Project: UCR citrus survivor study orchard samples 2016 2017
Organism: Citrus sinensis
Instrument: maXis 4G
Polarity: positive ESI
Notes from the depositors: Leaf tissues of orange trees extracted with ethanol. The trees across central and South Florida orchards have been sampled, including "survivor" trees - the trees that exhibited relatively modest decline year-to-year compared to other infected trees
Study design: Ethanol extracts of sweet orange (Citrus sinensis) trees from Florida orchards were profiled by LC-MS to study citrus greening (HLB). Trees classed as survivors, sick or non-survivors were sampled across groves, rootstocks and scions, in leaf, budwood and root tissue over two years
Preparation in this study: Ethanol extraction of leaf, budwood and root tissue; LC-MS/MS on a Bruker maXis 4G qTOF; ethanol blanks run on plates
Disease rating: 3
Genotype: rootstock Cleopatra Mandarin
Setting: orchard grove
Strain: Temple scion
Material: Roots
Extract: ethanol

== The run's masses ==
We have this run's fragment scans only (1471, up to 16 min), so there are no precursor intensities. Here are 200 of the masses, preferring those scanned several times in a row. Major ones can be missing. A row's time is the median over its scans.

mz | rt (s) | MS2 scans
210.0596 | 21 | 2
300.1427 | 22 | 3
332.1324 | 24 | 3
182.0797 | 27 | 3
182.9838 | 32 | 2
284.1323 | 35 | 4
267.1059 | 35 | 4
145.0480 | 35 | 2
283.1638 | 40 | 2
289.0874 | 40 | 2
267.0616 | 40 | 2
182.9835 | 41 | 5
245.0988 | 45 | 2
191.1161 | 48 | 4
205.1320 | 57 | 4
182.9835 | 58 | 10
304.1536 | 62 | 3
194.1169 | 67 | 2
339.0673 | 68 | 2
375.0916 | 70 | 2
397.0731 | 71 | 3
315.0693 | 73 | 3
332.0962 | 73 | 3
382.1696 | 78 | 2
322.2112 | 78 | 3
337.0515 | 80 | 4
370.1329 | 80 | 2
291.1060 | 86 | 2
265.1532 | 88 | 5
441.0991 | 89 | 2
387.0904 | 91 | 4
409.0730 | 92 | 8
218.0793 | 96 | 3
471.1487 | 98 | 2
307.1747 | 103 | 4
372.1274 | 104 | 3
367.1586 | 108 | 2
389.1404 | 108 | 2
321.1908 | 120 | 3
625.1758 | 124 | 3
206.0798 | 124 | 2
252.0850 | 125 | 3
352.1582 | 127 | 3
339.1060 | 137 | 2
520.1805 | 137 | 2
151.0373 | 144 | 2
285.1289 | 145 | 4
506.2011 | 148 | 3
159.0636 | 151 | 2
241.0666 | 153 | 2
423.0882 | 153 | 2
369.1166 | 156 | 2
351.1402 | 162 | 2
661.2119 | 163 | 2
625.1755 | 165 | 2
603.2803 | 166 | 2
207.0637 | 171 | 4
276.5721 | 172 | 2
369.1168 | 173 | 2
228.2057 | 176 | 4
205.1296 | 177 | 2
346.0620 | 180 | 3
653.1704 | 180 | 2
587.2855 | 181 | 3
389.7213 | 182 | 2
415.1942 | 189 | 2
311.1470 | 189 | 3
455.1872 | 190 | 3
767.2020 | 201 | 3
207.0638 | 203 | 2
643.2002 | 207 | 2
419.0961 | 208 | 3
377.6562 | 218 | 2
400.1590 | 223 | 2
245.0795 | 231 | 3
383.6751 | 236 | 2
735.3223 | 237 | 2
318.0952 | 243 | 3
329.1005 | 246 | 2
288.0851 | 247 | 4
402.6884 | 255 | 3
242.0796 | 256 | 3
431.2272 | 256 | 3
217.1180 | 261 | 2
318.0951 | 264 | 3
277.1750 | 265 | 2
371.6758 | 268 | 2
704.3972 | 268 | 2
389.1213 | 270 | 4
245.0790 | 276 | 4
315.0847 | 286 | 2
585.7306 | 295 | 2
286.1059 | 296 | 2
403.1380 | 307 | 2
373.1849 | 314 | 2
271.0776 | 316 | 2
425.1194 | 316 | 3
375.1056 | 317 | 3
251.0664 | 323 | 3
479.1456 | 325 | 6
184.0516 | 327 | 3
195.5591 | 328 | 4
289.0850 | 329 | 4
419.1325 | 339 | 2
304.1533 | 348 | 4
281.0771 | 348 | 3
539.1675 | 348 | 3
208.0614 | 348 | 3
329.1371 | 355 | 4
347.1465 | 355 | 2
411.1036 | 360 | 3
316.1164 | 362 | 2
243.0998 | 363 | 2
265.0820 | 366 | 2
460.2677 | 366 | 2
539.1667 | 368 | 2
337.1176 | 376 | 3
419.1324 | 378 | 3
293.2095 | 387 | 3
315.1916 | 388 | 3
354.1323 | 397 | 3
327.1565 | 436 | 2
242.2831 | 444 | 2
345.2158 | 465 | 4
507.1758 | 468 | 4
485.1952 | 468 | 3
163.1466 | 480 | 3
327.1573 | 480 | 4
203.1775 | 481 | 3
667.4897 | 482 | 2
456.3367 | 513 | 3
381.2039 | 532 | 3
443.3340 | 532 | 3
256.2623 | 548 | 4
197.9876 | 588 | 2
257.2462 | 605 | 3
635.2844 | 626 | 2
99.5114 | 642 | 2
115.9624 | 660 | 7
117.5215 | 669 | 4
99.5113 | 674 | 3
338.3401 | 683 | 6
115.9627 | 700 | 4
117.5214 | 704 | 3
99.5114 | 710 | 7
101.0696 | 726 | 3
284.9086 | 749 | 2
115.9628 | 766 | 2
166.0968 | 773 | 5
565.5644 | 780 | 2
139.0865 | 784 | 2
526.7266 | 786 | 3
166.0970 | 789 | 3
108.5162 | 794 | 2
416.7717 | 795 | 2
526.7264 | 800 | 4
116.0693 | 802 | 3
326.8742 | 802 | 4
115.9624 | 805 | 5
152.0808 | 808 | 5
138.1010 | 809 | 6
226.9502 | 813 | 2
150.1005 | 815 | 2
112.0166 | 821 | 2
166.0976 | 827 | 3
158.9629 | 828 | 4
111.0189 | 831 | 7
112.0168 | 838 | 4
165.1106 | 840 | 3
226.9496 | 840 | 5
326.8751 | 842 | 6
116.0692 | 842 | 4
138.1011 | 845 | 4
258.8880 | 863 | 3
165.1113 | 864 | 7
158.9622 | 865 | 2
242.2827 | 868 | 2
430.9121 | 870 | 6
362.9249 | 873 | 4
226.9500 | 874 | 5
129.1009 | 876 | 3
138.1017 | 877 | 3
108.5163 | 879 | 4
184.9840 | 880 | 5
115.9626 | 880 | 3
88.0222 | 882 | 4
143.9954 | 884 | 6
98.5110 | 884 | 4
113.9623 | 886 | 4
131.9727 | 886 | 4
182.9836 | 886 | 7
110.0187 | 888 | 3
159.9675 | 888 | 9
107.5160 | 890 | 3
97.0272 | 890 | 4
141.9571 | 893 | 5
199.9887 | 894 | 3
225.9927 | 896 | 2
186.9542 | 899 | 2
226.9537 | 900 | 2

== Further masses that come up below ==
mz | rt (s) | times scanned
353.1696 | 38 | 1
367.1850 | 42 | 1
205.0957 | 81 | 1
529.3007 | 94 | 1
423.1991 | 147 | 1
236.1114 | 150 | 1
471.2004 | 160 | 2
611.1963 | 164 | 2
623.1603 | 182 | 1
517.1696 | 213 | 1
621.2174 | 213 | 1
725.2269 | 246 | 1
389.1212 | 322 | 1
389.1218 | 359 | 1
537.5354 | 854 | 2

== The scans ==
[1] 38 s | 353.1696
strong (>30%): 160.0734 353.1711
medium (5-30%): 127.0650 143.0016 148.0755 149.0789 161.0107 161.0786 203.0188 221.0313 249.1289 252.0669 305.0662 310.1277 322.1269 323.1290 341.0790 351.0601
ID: Tentatively CNCCc1c[nH]c2ccc(OC3OC(CO)C(O)C(O)C3O)cc12 or a related isomer (C17H24N2O6, [M+H]+). A better scan would help confirm this.
Fragment ions: 148.0755: C9H10NO+; 310.1277: C15H20NO6+ (C2H5N lost); 322.1269: C16H20NO6+ (CH5N lost); 353.1711: C17H25N2O6+ precursor

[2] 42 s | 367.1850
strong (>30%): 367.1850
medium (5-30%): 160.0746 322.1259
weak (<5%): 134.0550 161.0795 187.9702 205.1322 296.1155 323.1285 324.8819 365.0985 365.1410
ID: Tentatively CN(C)CCc1c[nH]c2ccc(OC3OC(CO)C(O)C(O)C3O)cc12 or a related isomer (C18H26N2O6, [M+H]+).
Fragment ions: 160.0746: C10H10NO+; 205.1322: C12H17N2O+; 322.1259: C16H20NO6+ (C2H7N lost); 367.1850: C18H27N2O6+ precursor

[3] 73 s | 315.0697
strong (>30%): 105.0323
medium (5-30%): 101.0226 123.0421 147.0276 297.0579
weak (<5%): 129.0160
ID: Tentatively 2-benzoyloxy-3,4,5-trihydroxyhexanedioic acid, O=C(OC(C(=O)O)C(O)C(O)C(O)C(=O)O)c1ccccc1 (C13H14O9, [M+H]+).
Possible structures for C13H14O9 [M+H]+ (probability): 2-benzoyloxy-3,4,5-trihydroxyhexanedioic acid, O=C(OC(C(=O)O)C(O)C(O)C(O)C(=O)O)c1ccccc1, p=0.65; not listed, p=0.35
Fragment ions: 101.0226: C4H5O3+; 105.0323: C7H5O+; 147.0276: C5H7O5+; 297.0579: C13H13O8+ (H2O lost)

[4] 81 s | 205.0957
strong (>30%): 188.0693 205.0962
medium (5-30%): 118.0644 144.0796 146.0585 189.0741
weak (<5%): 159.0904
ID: C11H12N2O2, seen as [M+H]+. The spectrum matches Tryptophan, NC(Cc1c[nH]c2ccccc12)C(=O)O (MSI level 2). Could also be O=C(O)CNCc1c[nH]c2ccccc12. Class: Organoheterocyclic compounds / Indoles and derivatives.
Fragment ions: 118.0644: C8H8N+ (C3H5NO2 lost); 144.0796: C10H10N+ (CH3NO2 lost); 146.0585: C9H8NO+ (C2H5NO lost); 159.0904: C10H11N2+ (CH2O2 lost); 188.0693: C11H10NO2+ (NH3 lost); 205.0962: C11H13N2O2+ precursor

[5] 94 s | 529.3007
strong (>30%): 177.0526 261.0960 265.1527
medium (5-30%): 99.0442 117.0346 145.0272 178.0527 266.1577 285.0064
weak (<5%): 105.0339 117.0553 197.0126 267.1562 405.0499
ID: Tentatively Feruloylputrescine, COc1cc(C=CC(=O)NCCCCN)ccc1O (C14H20N2O3, [2M+H]+). Another ion of the same compound would help confirm this.
Fragment ions: 99.0442: C5H7O2+; 105.0339: C7H5O+; 117.0346: C8H5O+; 117.0553: C5H9O3+; 145.0272: C9H5O2+; 261.0960: C12H13N4O3+; 265.1527: C14H21N2O3+

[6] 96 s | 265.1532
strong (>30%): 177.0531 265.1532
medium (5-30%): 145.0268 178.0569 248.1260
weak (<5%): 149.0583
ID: Neutral formula C14H20N2O3 ([M+H]+); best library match Feruloylputrescine, SMILES COc1cc(C=CC(=O)NCCCCN)ccc1O. A positional isomer or stereoisomer could give the same spectrum. Belongs to Cinnamic acids and derivatives.
Fragment ions: 145.0268: C9H5O2+; 149.0583: C9H9O2+ (piece *C=Cc1ccc(O)c(OC)c1); 177.0531: C10H9O3+ feruloyl acylium; 248.1260: C14H18NO3+ (NH3 lost); 265.1532: C14H21N2O3+ precursor

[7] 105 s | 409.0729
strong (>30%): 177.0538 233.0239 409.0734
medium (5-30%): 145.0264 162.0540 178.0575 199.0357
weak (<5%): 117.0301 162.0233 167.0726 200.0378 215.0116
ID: Likely O-Feruloylgalactaric acid, COc1cc(C=CC(=O)OC(C(=O)O)C(O)C(O)C(O)C(=O)O)ccc1O or a close isomer (C16H18O11, [M+Na]+). Likely class: Organooxygen compounds.
Possible structures for C16H18O11 [M+Na]+ (probability): O-Feruloylgalactaric acid, COc1cc(C=CC(=O)OC(C(=O)O)C(O)C(O)C(O)C(=O)O)ccc1O, p=0.49; not listed, p=0.51
Fragment ions: 117.0301: C6H6NaO+; 145.0264: C7H6NaO2+; 177.0538: C10H9O3+; 199.0357: C10H8NaO3+; 409.0734: C16H18NaO11+ precursor

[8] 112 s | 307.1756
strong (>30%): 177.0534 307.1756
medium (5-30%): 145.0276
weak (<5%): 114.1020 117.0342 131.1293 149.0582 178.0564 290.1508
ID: [M+H]+, C15H22N4O3, COc1cc(C=CC(=O)NCCCCN=C(N)N)ccc1O, Feruloyl agmatine [level 2]. Compound class: Cinnamic acids and derivatives.
Fragment ions: 114.1020: C5H12N3+ (piece *CCCCN=C(N)N); 117.0342: C8H5O+; 131.1293: C5H15N4+ (piece *NCCCCN=C(N)N); 145.0276: C9H5O2+; 177.0534: C10H9O3+ feruloyl acylium; 290.1508: C15H20N3O3+ (NH3 lost); 307.1756: C15H23N4O3+ precursor

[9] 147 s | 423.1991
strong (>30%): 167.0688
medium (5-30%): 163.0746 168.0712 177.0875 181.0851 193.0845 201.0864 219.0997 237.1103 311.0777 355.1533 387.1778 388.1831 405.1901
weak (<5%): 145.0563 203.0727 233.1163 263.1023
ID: Tentatively 5,5'-Dimethoxysecoisolariciresinol, COc1cc(CC(CO)C(CO)Cc2cc(OC)c(O)c(OC)c2)cc(OC)c1O (C22H30O8, [M+H]+). Likely class: Dibenzylbutane lignans.
Possible structures for C22H30O8 [M+H]+ (probability): 5,5'-Dimethoxysecoisolariciresinol, COc1cc(CC(CO)C(CO)Cc2cc(OC)c(O)c(OC)c2)cc(OC)c1O, p=0.55; not listed, p=0.45
Fragment ions: 163.0746: C10H11O2+; 167.0688: C9H11O3+; 181.0851: C10H13O3+; 193.0845: C11H13O3+; 219.0997: C13H15O3+; 233.1163: C14H17O3+; 237.1103: C13H17O4+; 311.0777: C14H15O8+; 355.1533: C21H23O5+; 387.1778: C22H27O6+ (2 H2O lost); 405.1901: C22H29O7+ (H2O lost)

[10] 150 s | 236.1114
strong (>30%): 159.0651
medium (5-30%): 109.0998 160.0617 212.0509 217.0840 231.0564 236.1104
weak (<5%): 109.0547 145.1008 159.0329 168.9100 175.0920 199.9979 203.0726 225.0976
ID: Tentatively triacetin, CC(=O)OCC(COC(C)=O)OC(C)=O or a related isomer (C9H14O6, [M+NH4]+). A better scan would help confirm this.
Possible structures for C9H14O6 [M+NH4]+ (probability): triacetin, CC(=O)OCC(COC(C)=O)OC(C)=O, p=0.48; 1,1-diacetyloxypropan-2-yl acetate, CC(=O)OC(C)C(OC(C)=O)OC(C)=O, p=0.05; [2-acetyloxy-2-(2-oxopropoxy)ethyl] acetate, CC(=O)COC(COC(C)=O)OC(C)=O, p=0.03; not listed, p=0.44
Fragment ions: 109.0998: C8H13+; 159.0651: C7H11O4+ (C2H7NO2 lost); 236.1104: C9H18NO6+ precursor

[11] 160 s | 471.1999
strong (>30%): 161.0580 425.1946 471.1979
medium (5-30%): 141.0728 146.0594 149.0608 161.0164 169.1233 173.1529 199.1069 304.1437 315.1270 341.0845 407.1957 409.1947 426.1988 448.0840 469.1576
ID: Tentatively Limonin, CC1(C)OC2CC(=O)OCC23C1CC(=O)C1(C)C3CCC2(C)C(c3ccoc3)OC(=O)C3OC321 (C26H30O8, [M+H]+). Much of the strong signal is not assigned to this ion.

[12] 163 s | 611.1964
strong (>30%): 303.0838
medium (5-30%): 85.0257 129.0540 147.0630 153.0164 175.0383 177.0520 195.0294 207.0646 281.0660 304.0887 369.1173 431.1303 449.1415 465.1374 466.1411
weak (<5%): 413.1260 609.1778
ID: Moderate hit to Hesperidin, C1(Oc2cc(O)c3c(c2)OC(c2ccc(OC)c(O)c2)CC3=O)OC(COC2OC(C)C(O)C(O)C2O)C(O)C(O)C1O; C28H34O15 as [M+H]+. The formula is firmer than the structure. Alternative with the same formula: 7-[(2-O-alpha-L-Rhamnopyranosyl-beta-D-glucopyranosyl)oxy]-4',5-dihydroxy-3'-methoxyflavanone (COc1cc(C2CC(=O)c3c(O)cc(OC4OC(CO)C(O)C(O)C4OC4OC(C)C(O)C(O)C4O)cc3O2)ccc1O). Belongs to Phenylpropanoids and polyketides > Flavonoids.
Fragment ions: 129.0540: C6H9O3+; 195.0294: C9H7O5+; 281.0660: C13H13O7+; 303.0838: C16H15O6+; 431.1303: C22H23O9+; 449.1415: C22H25O10+; 465.1374: C22H25O11+

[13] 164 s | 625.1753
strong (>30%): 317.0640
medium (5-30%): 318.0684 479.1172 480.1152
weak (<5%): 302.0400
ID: [M+H]+ of isorhamnetin-3-O-rutinoside (C28H32O16); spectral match. COc1cc(-c2oc3cc(O)cc(O)c3c(=O)c2OC2OC(COC3OC(C)C(O)C(O)C3O)C(O)C(O)C2O)ccc1O Ambiguous: Isorhamnetin 3-O-neohesperidoside (COc1cc(-c2oc3cc(O)cc(O)c3c(=O)c2OC2OC(CO)C(O)C(O)C2OC2OC(C)C(O)C(O)C2O)ccc1O) fits too. (Flavonoids).
Fragment ions: 317.0640: C16H13O7+; 479.1172: C22H23O12+

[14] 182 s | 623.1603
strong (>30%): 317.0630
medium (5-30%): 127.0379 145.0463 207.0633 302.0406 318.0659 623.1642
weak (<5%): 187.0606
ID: Tentatively COc1cc(-c2oc3cc(O)cc(O)c3c(=O)c2OC2OC(COC(=O)CC(C)(O)CC(=O)O)C(O)C(O)C2O)ccc1O or a related isomer (C28H30O16, [M+H]+).
Fragment ions: 127.0379: C6H7O3+; 187.0606: C8H11O5+; 207.0633: C11H11O4+; 317.0630: C16H13O7+; 623.1642: C28H31O16+ precursor

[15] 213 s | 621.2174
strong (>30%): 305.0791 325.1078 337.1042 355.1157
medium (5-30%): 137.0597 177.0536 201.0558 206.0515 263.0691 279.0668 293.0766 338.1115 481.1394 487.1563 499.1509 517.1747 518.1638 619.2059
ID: Tentatively COc1cc(C2Oc3c(OC)cc(C=CC(=O)OCC4OC(OC(C)(C)C(=O)O)C(O)C(O)C4O)cc3C2CO)ccc1O or a related isomer (C30H36O14, [M+H]+). Likely class: 2-arylbenzofuran flavonoids.
Fragment ions: 137.0597: C8H9O2+; 177.0536: C10H9O3+; 201.0558: C12H9O3+; 263.0691: C17H11O3+; 279.0668: C17H11O4+; 305.0791: C19H13O4+; 325.1078: C19H17O5+; 337.1042: C20H17O5+; 355.1157: C20H19O6+; 487.1563: C25H27O10+

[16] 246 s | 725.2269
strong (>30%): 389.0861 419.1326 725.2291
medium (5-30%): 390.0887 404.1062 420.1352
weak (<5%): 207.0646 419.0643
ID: Tentatively Natsudaidain 3-(4-O-3-hydroxy-3-methylglutaroylglucoside), COc1ccc(-c2oc3c(OC)c(OC)c(OC)c(OC)c3c(=O)c2OC2OC(CO)C(OC(=O)CC(C)(O)CC(=O)O)C(O)C2O)cc1OC or a related isomer (C33H40O18, [M+H]+). Likely class: Flavonoids.
Possible structures for C33H40O18 [M+H]+ (probability): Natsudaidain 3-(4-O-3-hydroxy-3-methylglutaroylglucoside), COc1ccc(-c2oc3c(OC)c(OC)c(OC)c(OC)c3c(=O)c2OC2OC(CO)C(OC(=O)CC(C)(O)CC(=O)O)C(O)C2O)cc1OC, p=0.43; COc1ccc(-c2oc3c(OC)c(OC)c(OC)c(OC)c3c(=O)c2OC2OC(COC(=O)CC(C)(O)CC(=O)O)C(O)C(O)C2O)cc1OC, p=0.36; not listed, p=0.21
Fragment ions: 207.0646: C11H11O4+; 389.0861: C19H17O9+; 419.0643: C12H19O16+; 419.1326: C21H23O9+; 725.2291: C33H41O18+ precursor

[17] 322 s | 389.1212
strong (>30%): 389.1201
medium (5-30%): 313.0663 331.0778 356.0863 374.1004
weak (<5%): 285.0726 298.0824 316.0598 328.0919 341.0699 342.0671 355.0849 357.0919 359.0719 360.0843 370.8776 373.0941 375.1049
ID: [M+H]+ of C20H20O8: Artemetin, COc1ccc(-c2oc3cc(OC)c(OC)c(O)c3c(=O)c2OC)cc1OC, or an isomer much like it. Likely class: Flavonoids.
Possible structures for C20H20O8 [M+H]+ (probability): Artemetin, COc1ccc(-c2oc3cc(OC)c(OC)c(O)c3c(=O)c2OC)cc1OC, p=0.21; not listed, p=0.79
Fragment ions: 331.0778: C17H15O7+ (C3H6O lost); 373.0941: C19H17O8+ (CH4 lost); 389.1201: C20H21O8+ precursor

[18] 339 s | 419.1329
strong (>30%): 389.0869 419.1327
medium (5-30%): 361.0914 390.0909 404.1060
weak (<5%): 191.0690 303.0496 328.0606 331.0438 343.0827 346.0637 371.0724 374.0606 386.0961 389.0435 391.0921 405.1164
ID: Tentatively 7-Hydroxy-3,3',4',5,6,8-hexamethoxyflavone, COc1ccc(-c2oc3c(OC)c(O)c(OC)c(OC)c3c(=O)c2OC)cc1OC or a related isomer (C21H22O9, [M+H]+). Likely class: Flavonoids.
Fragment ions: 191.0690: C11H11O3+; 303.0496: C15H11O7+; 331.0438: C16H11O8+ (C5H12O lost); 343.0827: C18H15O7+ (C3H8O2 lost); 361.0914: C18H17O8+ (C3H6O lost); 371.0724: C19H15O8+; 389.0869: C19H17O9+ (C2H6 lost); 405.1164: C20H21O9+ (CH2 lost); 419.1327: C21H23O9+ precursor

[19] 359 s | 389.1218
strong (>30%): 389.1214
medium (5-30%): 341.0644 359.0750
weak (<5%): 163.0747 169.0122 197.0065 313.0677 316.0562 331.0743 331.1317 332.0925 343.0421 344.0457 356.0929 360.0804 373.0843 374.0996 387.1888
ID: Level 3: C20H20O8 | [M+H]+ | 5-Demethylnobiletin or isomer | COc1ccc(-c2cc(=O)c3c(O)c(OC)c(OC)c(OC)c3o2)cc1OC. Belongs to Flavonoids.
Fragment ions: 163.0747: C10H11O2+; 169.0122: C7H5O5+; 197.0065: C8H5O6+; 313.0677: C17H13O6+ (C3H8O2 lost); 341.0644: C18H13O7+; 359.0750: C18H15O8+ (C2H6 lost); 389.1214: C20H21O8+ precursor

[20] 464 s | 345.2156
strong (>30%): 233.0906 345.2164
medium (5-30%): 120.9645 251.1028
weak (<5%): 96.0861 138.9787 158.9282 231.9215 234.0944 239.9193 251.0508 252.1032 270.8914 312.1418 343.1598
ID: [M+Na]+ of C16H35O4P, probably Bis(2-ethylhexyl) phosphate, CCCCC(CC)COP(=O)(O)OCC(CC)CCCC. Likely class: Organic phosphoric acids and derivatives.
Possible structures for C16H35O4P [M+Na]+ (probability): Bis(2-ethylhexyl) phosphate, CCCCC(CC)COP(=O)(O)OCC(CC)CCCC, p=0.85; not listed, p=0.15
Fragment ions: 233.0906: C8H19NaO4P+; 345.2164: C16H35NaO4P+ precursor

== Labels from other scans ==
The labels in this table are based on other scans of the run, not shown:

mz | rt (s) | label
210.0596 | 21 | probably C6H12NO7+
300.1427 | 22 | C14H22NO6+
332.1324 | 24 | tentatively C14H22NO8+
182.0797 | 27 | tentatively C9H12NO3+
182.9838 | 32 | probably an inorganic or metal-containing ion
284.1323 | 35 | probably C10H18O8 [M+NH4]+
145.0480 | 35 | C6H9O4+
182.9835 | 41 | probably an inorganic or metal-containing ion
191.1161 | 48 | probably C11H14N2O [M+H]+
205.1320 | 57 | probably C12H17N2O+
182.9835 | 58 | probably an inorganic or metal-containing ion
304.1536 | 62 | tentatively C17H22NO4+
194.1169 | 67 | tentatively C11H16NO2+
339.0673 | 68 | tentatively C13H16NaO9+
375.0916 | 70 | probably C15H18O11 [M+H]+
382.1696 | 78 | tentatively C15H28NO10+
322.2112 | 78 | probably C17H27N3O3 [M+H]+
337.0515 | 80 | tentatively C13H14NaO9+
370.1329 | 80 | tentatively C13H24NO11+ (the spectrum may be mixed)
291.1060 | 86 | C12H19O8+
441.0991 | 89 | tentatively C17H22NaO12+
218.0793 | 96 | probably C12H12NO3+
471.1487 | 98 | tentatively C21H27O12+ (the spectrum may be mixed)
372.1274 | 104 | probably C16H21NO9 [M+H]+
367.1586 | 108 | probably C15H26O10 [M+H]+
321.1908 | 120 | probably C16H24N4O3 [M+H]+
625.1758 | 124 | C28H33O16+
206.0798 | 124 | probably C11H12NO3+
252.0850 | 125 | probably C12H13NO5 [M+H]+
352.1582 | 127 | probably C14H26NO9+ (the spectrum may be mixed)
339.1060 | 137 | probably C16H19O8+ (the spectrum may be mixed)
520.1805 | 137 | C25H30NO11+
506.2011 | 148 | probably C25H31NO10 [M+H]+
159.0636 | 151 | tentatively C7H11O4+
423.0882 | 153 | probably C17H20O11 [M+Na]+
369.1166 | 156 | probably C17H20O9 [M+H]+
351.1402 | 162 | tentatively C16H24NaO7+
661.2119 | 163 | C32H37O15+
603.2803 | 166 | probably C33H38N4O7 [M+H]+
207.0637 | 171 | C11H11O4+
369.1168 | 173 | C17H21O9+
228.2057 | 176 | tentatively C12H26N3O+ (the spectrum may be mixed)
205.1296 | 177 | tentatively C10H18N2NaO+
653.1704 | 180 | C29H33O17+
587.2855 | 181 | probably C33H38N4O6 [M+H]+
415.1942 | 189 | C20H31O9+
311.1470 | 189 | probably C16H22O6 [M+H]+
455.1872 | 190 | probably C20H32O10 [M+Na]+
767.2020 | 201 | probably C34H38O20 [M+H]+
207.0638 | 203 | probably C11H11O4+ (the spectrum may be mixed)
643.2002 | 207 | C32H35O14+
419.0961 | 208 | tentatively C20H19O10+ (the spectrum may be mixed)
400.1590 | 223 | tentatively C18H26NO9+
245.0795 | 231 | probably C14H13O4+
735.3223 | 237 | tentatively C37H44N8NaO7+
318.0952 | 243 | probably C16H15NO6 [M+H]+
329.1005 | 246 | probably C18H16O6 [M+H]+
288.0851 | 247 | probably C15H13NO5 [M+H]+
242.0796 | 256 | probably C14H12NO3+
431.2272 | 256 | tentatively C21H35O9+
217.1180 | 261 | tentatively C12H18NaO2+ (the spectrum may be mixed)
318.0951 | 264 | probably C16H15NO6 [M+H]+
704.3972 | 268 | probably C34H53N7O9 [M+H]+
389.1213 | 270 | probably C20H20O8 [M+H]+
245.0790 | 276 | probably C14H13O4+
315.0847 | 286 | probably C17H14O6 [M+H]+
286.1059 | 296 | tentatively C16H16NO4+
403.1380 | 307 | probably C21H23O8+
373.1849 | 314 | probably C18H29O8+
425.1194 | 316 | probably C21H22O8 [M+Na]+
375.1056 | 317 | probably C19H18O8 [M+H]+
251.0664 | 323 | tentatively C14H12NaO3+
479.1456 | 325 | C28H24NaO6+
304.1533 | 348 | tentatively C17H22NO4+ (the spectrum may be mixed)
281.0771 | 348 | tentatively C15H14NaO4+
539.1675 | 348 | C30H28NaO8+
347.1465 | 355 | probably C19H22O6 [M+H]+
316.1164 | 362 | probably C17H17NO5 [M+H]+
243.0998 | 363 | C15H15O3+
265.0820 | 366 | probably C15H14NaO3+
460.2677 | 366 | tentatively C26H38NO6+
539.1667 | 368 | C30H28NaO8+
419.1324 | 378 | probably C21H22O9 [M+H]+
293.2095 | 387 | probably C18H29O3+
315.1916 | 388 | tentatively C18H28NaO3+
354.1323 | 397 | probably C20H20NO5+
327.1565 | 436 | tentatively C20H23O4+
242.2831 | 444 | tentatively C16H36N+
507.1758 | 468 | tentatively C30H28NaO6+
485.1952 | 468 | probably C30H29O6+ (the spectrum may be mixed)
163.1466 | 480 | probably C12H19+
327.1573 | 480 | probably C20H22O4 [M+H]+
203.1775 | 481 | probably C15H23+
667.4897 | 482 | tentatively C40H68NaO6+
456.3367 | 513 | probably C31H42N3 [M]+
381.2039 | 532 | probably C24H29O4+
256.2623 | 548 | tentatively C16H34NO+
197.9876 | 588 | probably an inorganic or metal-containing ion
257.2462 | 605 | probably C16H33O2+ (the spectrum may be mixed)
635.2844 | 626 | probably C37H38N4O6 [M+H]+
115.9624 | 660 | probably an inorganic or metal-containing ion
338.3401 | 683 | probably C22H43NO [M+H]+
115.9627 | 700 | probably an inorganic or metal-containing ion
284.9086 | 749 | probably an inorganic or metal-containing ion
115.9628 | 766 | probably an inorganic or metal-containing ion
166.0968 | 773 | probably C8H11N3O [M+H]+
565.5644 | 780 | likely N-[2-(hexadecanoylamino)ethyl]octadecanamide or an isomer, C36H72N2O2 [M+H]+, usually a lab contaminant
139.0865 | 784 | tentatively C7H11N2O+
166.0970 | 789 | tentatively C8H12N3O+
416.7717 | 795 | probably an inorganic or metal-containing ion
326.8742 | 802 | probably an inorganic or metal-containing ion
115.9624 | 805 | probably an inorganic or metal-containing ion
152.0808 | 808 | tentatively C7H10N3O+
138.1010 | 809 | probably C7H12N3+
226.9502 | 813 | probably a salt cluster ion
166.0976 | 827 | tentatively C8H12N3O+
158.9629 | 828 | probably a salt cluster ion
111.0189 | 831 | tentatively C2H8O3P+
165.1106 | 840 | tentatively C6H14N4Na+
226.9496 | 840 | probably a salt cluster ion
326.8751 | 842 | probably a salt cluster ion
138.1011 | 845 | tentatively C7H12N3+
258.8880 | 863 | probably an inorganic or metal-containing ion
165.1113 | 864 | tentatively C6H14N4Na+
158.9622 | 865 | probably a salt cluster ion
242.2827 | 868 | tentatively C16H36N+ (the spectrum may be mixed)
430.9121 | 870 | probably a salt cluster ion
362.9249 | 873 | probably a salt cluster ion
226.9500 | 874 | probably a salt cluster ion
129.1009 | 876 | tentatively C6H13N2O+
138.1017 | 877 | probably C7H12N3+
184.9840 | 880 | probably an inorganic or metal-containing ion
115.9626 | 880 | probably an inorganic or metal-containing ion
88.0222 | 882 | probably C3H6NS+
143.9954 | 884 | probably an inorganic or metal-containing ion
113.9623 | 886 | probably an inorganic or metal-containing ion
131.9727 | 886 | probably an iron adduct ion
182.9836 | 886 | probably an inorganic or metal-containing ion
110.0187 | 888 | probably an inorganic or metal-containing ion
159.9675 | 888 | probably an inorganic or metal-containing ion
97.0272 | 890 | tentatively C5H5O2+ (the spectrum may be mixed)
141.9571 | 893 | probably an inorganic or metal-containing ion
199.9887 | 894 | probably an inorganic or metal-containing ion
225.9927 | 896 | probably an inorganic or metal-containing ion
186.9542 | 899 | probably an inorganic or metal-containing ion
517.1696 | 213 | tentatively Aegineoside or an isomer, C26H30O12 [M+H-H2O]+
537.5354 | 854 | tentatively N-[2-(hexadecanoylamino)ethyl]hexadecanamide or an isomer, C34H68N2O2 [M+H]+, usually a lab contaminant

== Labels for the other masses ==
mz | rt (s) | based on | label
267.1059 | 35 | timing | probably [M+H]+ of the molecule that gives 284.1323 (C10H18O8)
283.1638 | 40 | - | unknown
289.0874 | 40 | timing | probably [M+Na]+ of the molecule that gives 284.1323 (C10H18O8)
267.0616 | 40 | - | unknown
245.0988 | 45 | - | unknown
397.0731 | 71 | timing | probably [M+Na]+ of the molecule that gives 375.0916 (C15H18O11)
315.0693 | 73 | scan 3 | tentatively 2-benzoyloxy-3,4,5-trihydroxyhexanedioic acid, C13H14O9 [M+H]+
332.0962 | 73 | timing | probably [M+NH4]+ of the molecule that gives 315.0693 (C13H14O9)
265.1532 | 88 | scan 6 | putatively Feruloylputrescine, C14H20N2O3 [M+H]+
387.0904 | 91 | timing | probably [M+H]+ of the molecule that gives 409.0730 (likely O-Feruloylgalactaric acid or an isomer)
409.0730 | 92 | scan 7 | likely O-Feruloylgalactaric acid or an isomer, C16H18O11 [M+Na]+
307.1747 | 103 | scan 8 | putatively Feruloyl agmatine, C15H22N4O3 [M+H]+
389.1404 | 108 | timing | probably [M+Na]+ of the molecule that gives 367.1586 (C15H26O10)
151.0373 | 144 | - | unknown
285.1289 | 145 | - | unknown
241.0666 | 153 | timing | probably [M+Na]+ of the molecule that gives 236.1114 (tentatively triacetin or an isomer)
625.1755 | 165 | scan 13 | putatively isorhamnetin-3-O-rutinoside or an isomer, C28H32O16 [M+H]+
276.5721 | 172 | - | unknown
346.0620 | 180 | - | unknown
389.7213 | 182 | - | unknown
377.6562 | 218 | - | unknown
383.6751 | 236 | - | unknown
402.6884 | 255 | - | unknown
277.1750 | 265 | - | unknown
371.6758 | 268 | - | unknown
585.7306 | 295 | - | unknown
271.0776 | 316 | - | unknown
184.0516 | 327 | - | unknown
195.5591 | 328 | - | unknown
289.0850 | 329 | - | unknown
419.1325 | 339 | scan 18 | tentatively 7-Hydroxy-3,3',4',5,6,8-hexamethoxyflavone or an isomer, C21H22O9 [M+H]+
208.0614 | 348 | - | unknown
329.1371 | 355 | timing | probably [M+H-H2O]+ of the molecule that gives 347.1465 (C19H22O6)
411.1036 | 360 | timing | probably [M+Na]+ of the molecule that gives 389.1218 (tentatively 5-Demethylnobiletin or an isomer)
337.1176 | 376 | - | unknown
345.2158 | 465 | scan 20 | likely Bis(2-ethylhexyl) phosphate, C16H35O4P [M+Na]+, usually a lab contaminant
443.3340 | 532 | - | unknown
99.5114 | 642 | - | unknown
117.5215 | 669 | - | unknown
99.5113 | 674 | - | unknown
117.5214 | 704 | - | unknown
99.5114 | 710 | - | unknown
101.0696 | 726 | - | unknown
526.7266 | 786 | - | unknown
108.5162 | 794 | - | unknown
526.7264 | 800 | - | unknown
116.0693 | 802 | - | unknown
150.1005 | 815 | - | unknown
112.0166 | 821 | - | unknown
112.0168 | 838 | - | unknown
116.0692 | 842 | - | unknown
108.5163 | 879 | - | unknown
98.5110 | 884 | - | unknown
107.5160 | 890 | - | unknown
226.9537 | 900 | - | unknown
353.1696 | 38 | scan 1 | tentatively CNCCc1c[nH]c2ccc(OC3OC(CO)C(O)C(O)C3O)cc12 or an isomer, C17H24N2O6 [M+H]+
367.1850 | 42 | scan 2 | tentatively CN(C)CCc1c[nH]c2ccc(OC3OC(CO)C(O)C(O)C3O)cc12 or an isomer, C18H26N2O6 [M+H]+
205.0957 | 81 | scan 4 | putatively Tryptophan or an isomer, C11H12N2O2 [M+H]+
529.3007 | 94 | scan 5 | tentatively Feruloylputrescine, C14H20N2O3 [2M+H]+
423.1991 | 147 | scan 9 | tentatively 5,5'-Dimethoxysecoisolariciresinol, C22H30O8 [M+H]+
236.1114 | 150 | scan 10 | tentatively triacetin or an isomer, C9H14O6 [M+NH4]+
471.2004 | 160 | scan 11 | tentatively Limonin, C26H30O8 [M+H]+ (the spectrum may be mixed)
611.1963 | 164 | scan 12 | tentatively Hesperidin or an isomer, C28H34O15 [M+H]+
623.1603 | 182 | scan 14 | tentatively COc1cc(-c2oc3cc(O)cc(O)c3c(=O)c2OC2OC(COC(=O)CC(C)(O)CC(=O)O)C(O)C(O)C2O)ccc1O or an isomer, C28H30O16 [M+H]+
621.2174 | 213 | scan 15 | tentatively COc1cc(C2Oc3c(OC)cc(C=CC(=O)OCC4OC(OC(C)(C)C(=O)O)C(O)C(O)C4O)cc3C2CO)ccc1O or an isomer, C30H36O14 [M+H]+
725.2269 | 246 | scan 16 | tentatively Natsudaidain 3-(4-O-3-hydroxy-3-methylglutaroylglucoside) or an isomer, C33H40O18 [M+H]+
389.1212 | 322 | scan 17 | Artemetin or an isomer, C20H20O8 [M+H]+
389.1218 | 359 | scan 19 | tentatively 5-Demethylnobiletin or an isomer, C20H20O8 [M+H]+

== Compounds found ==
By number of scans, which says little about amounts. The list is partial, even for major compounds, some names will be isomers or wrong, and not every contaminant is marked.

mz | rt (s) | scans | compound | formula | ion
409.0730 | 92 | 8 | likely O-Feruloylgalactaric acid or an isomer | C16H18O11 | [M+Na]+
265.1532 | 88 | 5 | putatively Feruloylputrescine | C14H20N2O3 | [M+H]+
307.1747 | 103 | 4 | putatively Feruloyl agmatine | C15H22N4O3 | [M+H]+
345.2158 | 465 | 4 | likely Bis(2-ethylhexyl) phosphate, usually a lab contaminant | C16H35O4P | [M+Na]+
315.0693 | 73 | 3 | tentatively 2-benzoyloxy-3,4,5-trihydroxyhexanedioic acid | C13H14O9 | [M+H]+
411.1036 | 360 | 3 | tentatively 5-Demethylnobiletin or an isomer | C20H20O8 | probably [M+Na]+
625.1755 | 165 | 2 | putatively isorhamnetin-3-O-rutinoside or an isomer | C28H32O16 | [M+H]+
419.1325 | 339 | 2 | tentatively 7-Hydroxy-3,3',4',5,6,8-hexamethoxyflavone or an isomer | C21H22O9 | [M+H]+
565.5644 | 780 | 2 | likely N-[2-(hexadecanoylamino)ethyl]octadecanamide or an isomer, usually a lab contaminant | C36H72N2O2 | [M+H]+
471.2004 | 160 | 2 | tentatively Limonin (the spectrum may be mixed) | C26H30O8 | [M+H]+
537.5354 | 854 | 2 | tentatively N-[2-(hexadecanoylamino)ethyl]hexadecanamide or an isomer, usually a lab contaminant | C34H68N2O2 | [M+H]+
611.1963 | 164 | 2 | tentatively Hesperidin or an isomer | C28H34O15 | [M+H]+
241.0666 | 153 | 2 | tentatively triacetin or an isomer | C9H14O6 | probably [M+Na]+
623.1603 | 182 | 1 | tentatively COc1cc(-c2oc3cc(O)cc(O)c3c(=O)c2OC2OC(COC(=O)CC(C)(O)CC(=O)O)C(O)C(O)C2O)ccc1O or an isomer | C28H30O16 | [M+H]+
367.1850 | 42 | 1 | tentatively CN(C)CCc1c[nH]c2ccc(OC3OC(CO)C(O)C(O)C3O)cc12 or an isomer | C18H26N2O6 | [M+H]+
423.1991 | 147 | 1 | tentatively 5,5'-Dimethoxysecoisolariciresinol | C22H30O8 | [M+H]+
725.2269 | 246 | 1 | tentatively Natsudaidain 3-(4-O-3-hydroxy-3-methylglutaroylglucoside) or an isomer | C33H40O18 | [M+H]+
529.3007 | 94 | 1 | tentatively Feruloylputrescine | C14H20N2O3 | [2M+H]+
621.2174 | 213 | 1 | tentatively COc1cc(C2Oc3c(OC)cc(C=CC(=O)OCC4OC(OC(C)(C)C(=O)O)C(O)C(O)C4O)cc3C2CO)ccc1O or an isomer | C30H36O14 | [M+H]+
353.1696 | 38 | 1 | tentatively CNCCc1c[nH]c2ccc(OC3OC(CO)C(O)C(O)C3O)cc12 or an isomer | C17H24N2O6 | [M+H]+
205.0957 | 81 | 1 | putatively Tryptophan or an isomer | C11H12N2O2 | [M+H]+
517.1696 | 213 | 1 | tentatively Aegineoside or an isomer | C26H30O12 | [M+H-H2O]+
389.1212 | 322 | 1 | Artemetin or an isomer | C20H20O8 | [M+H]+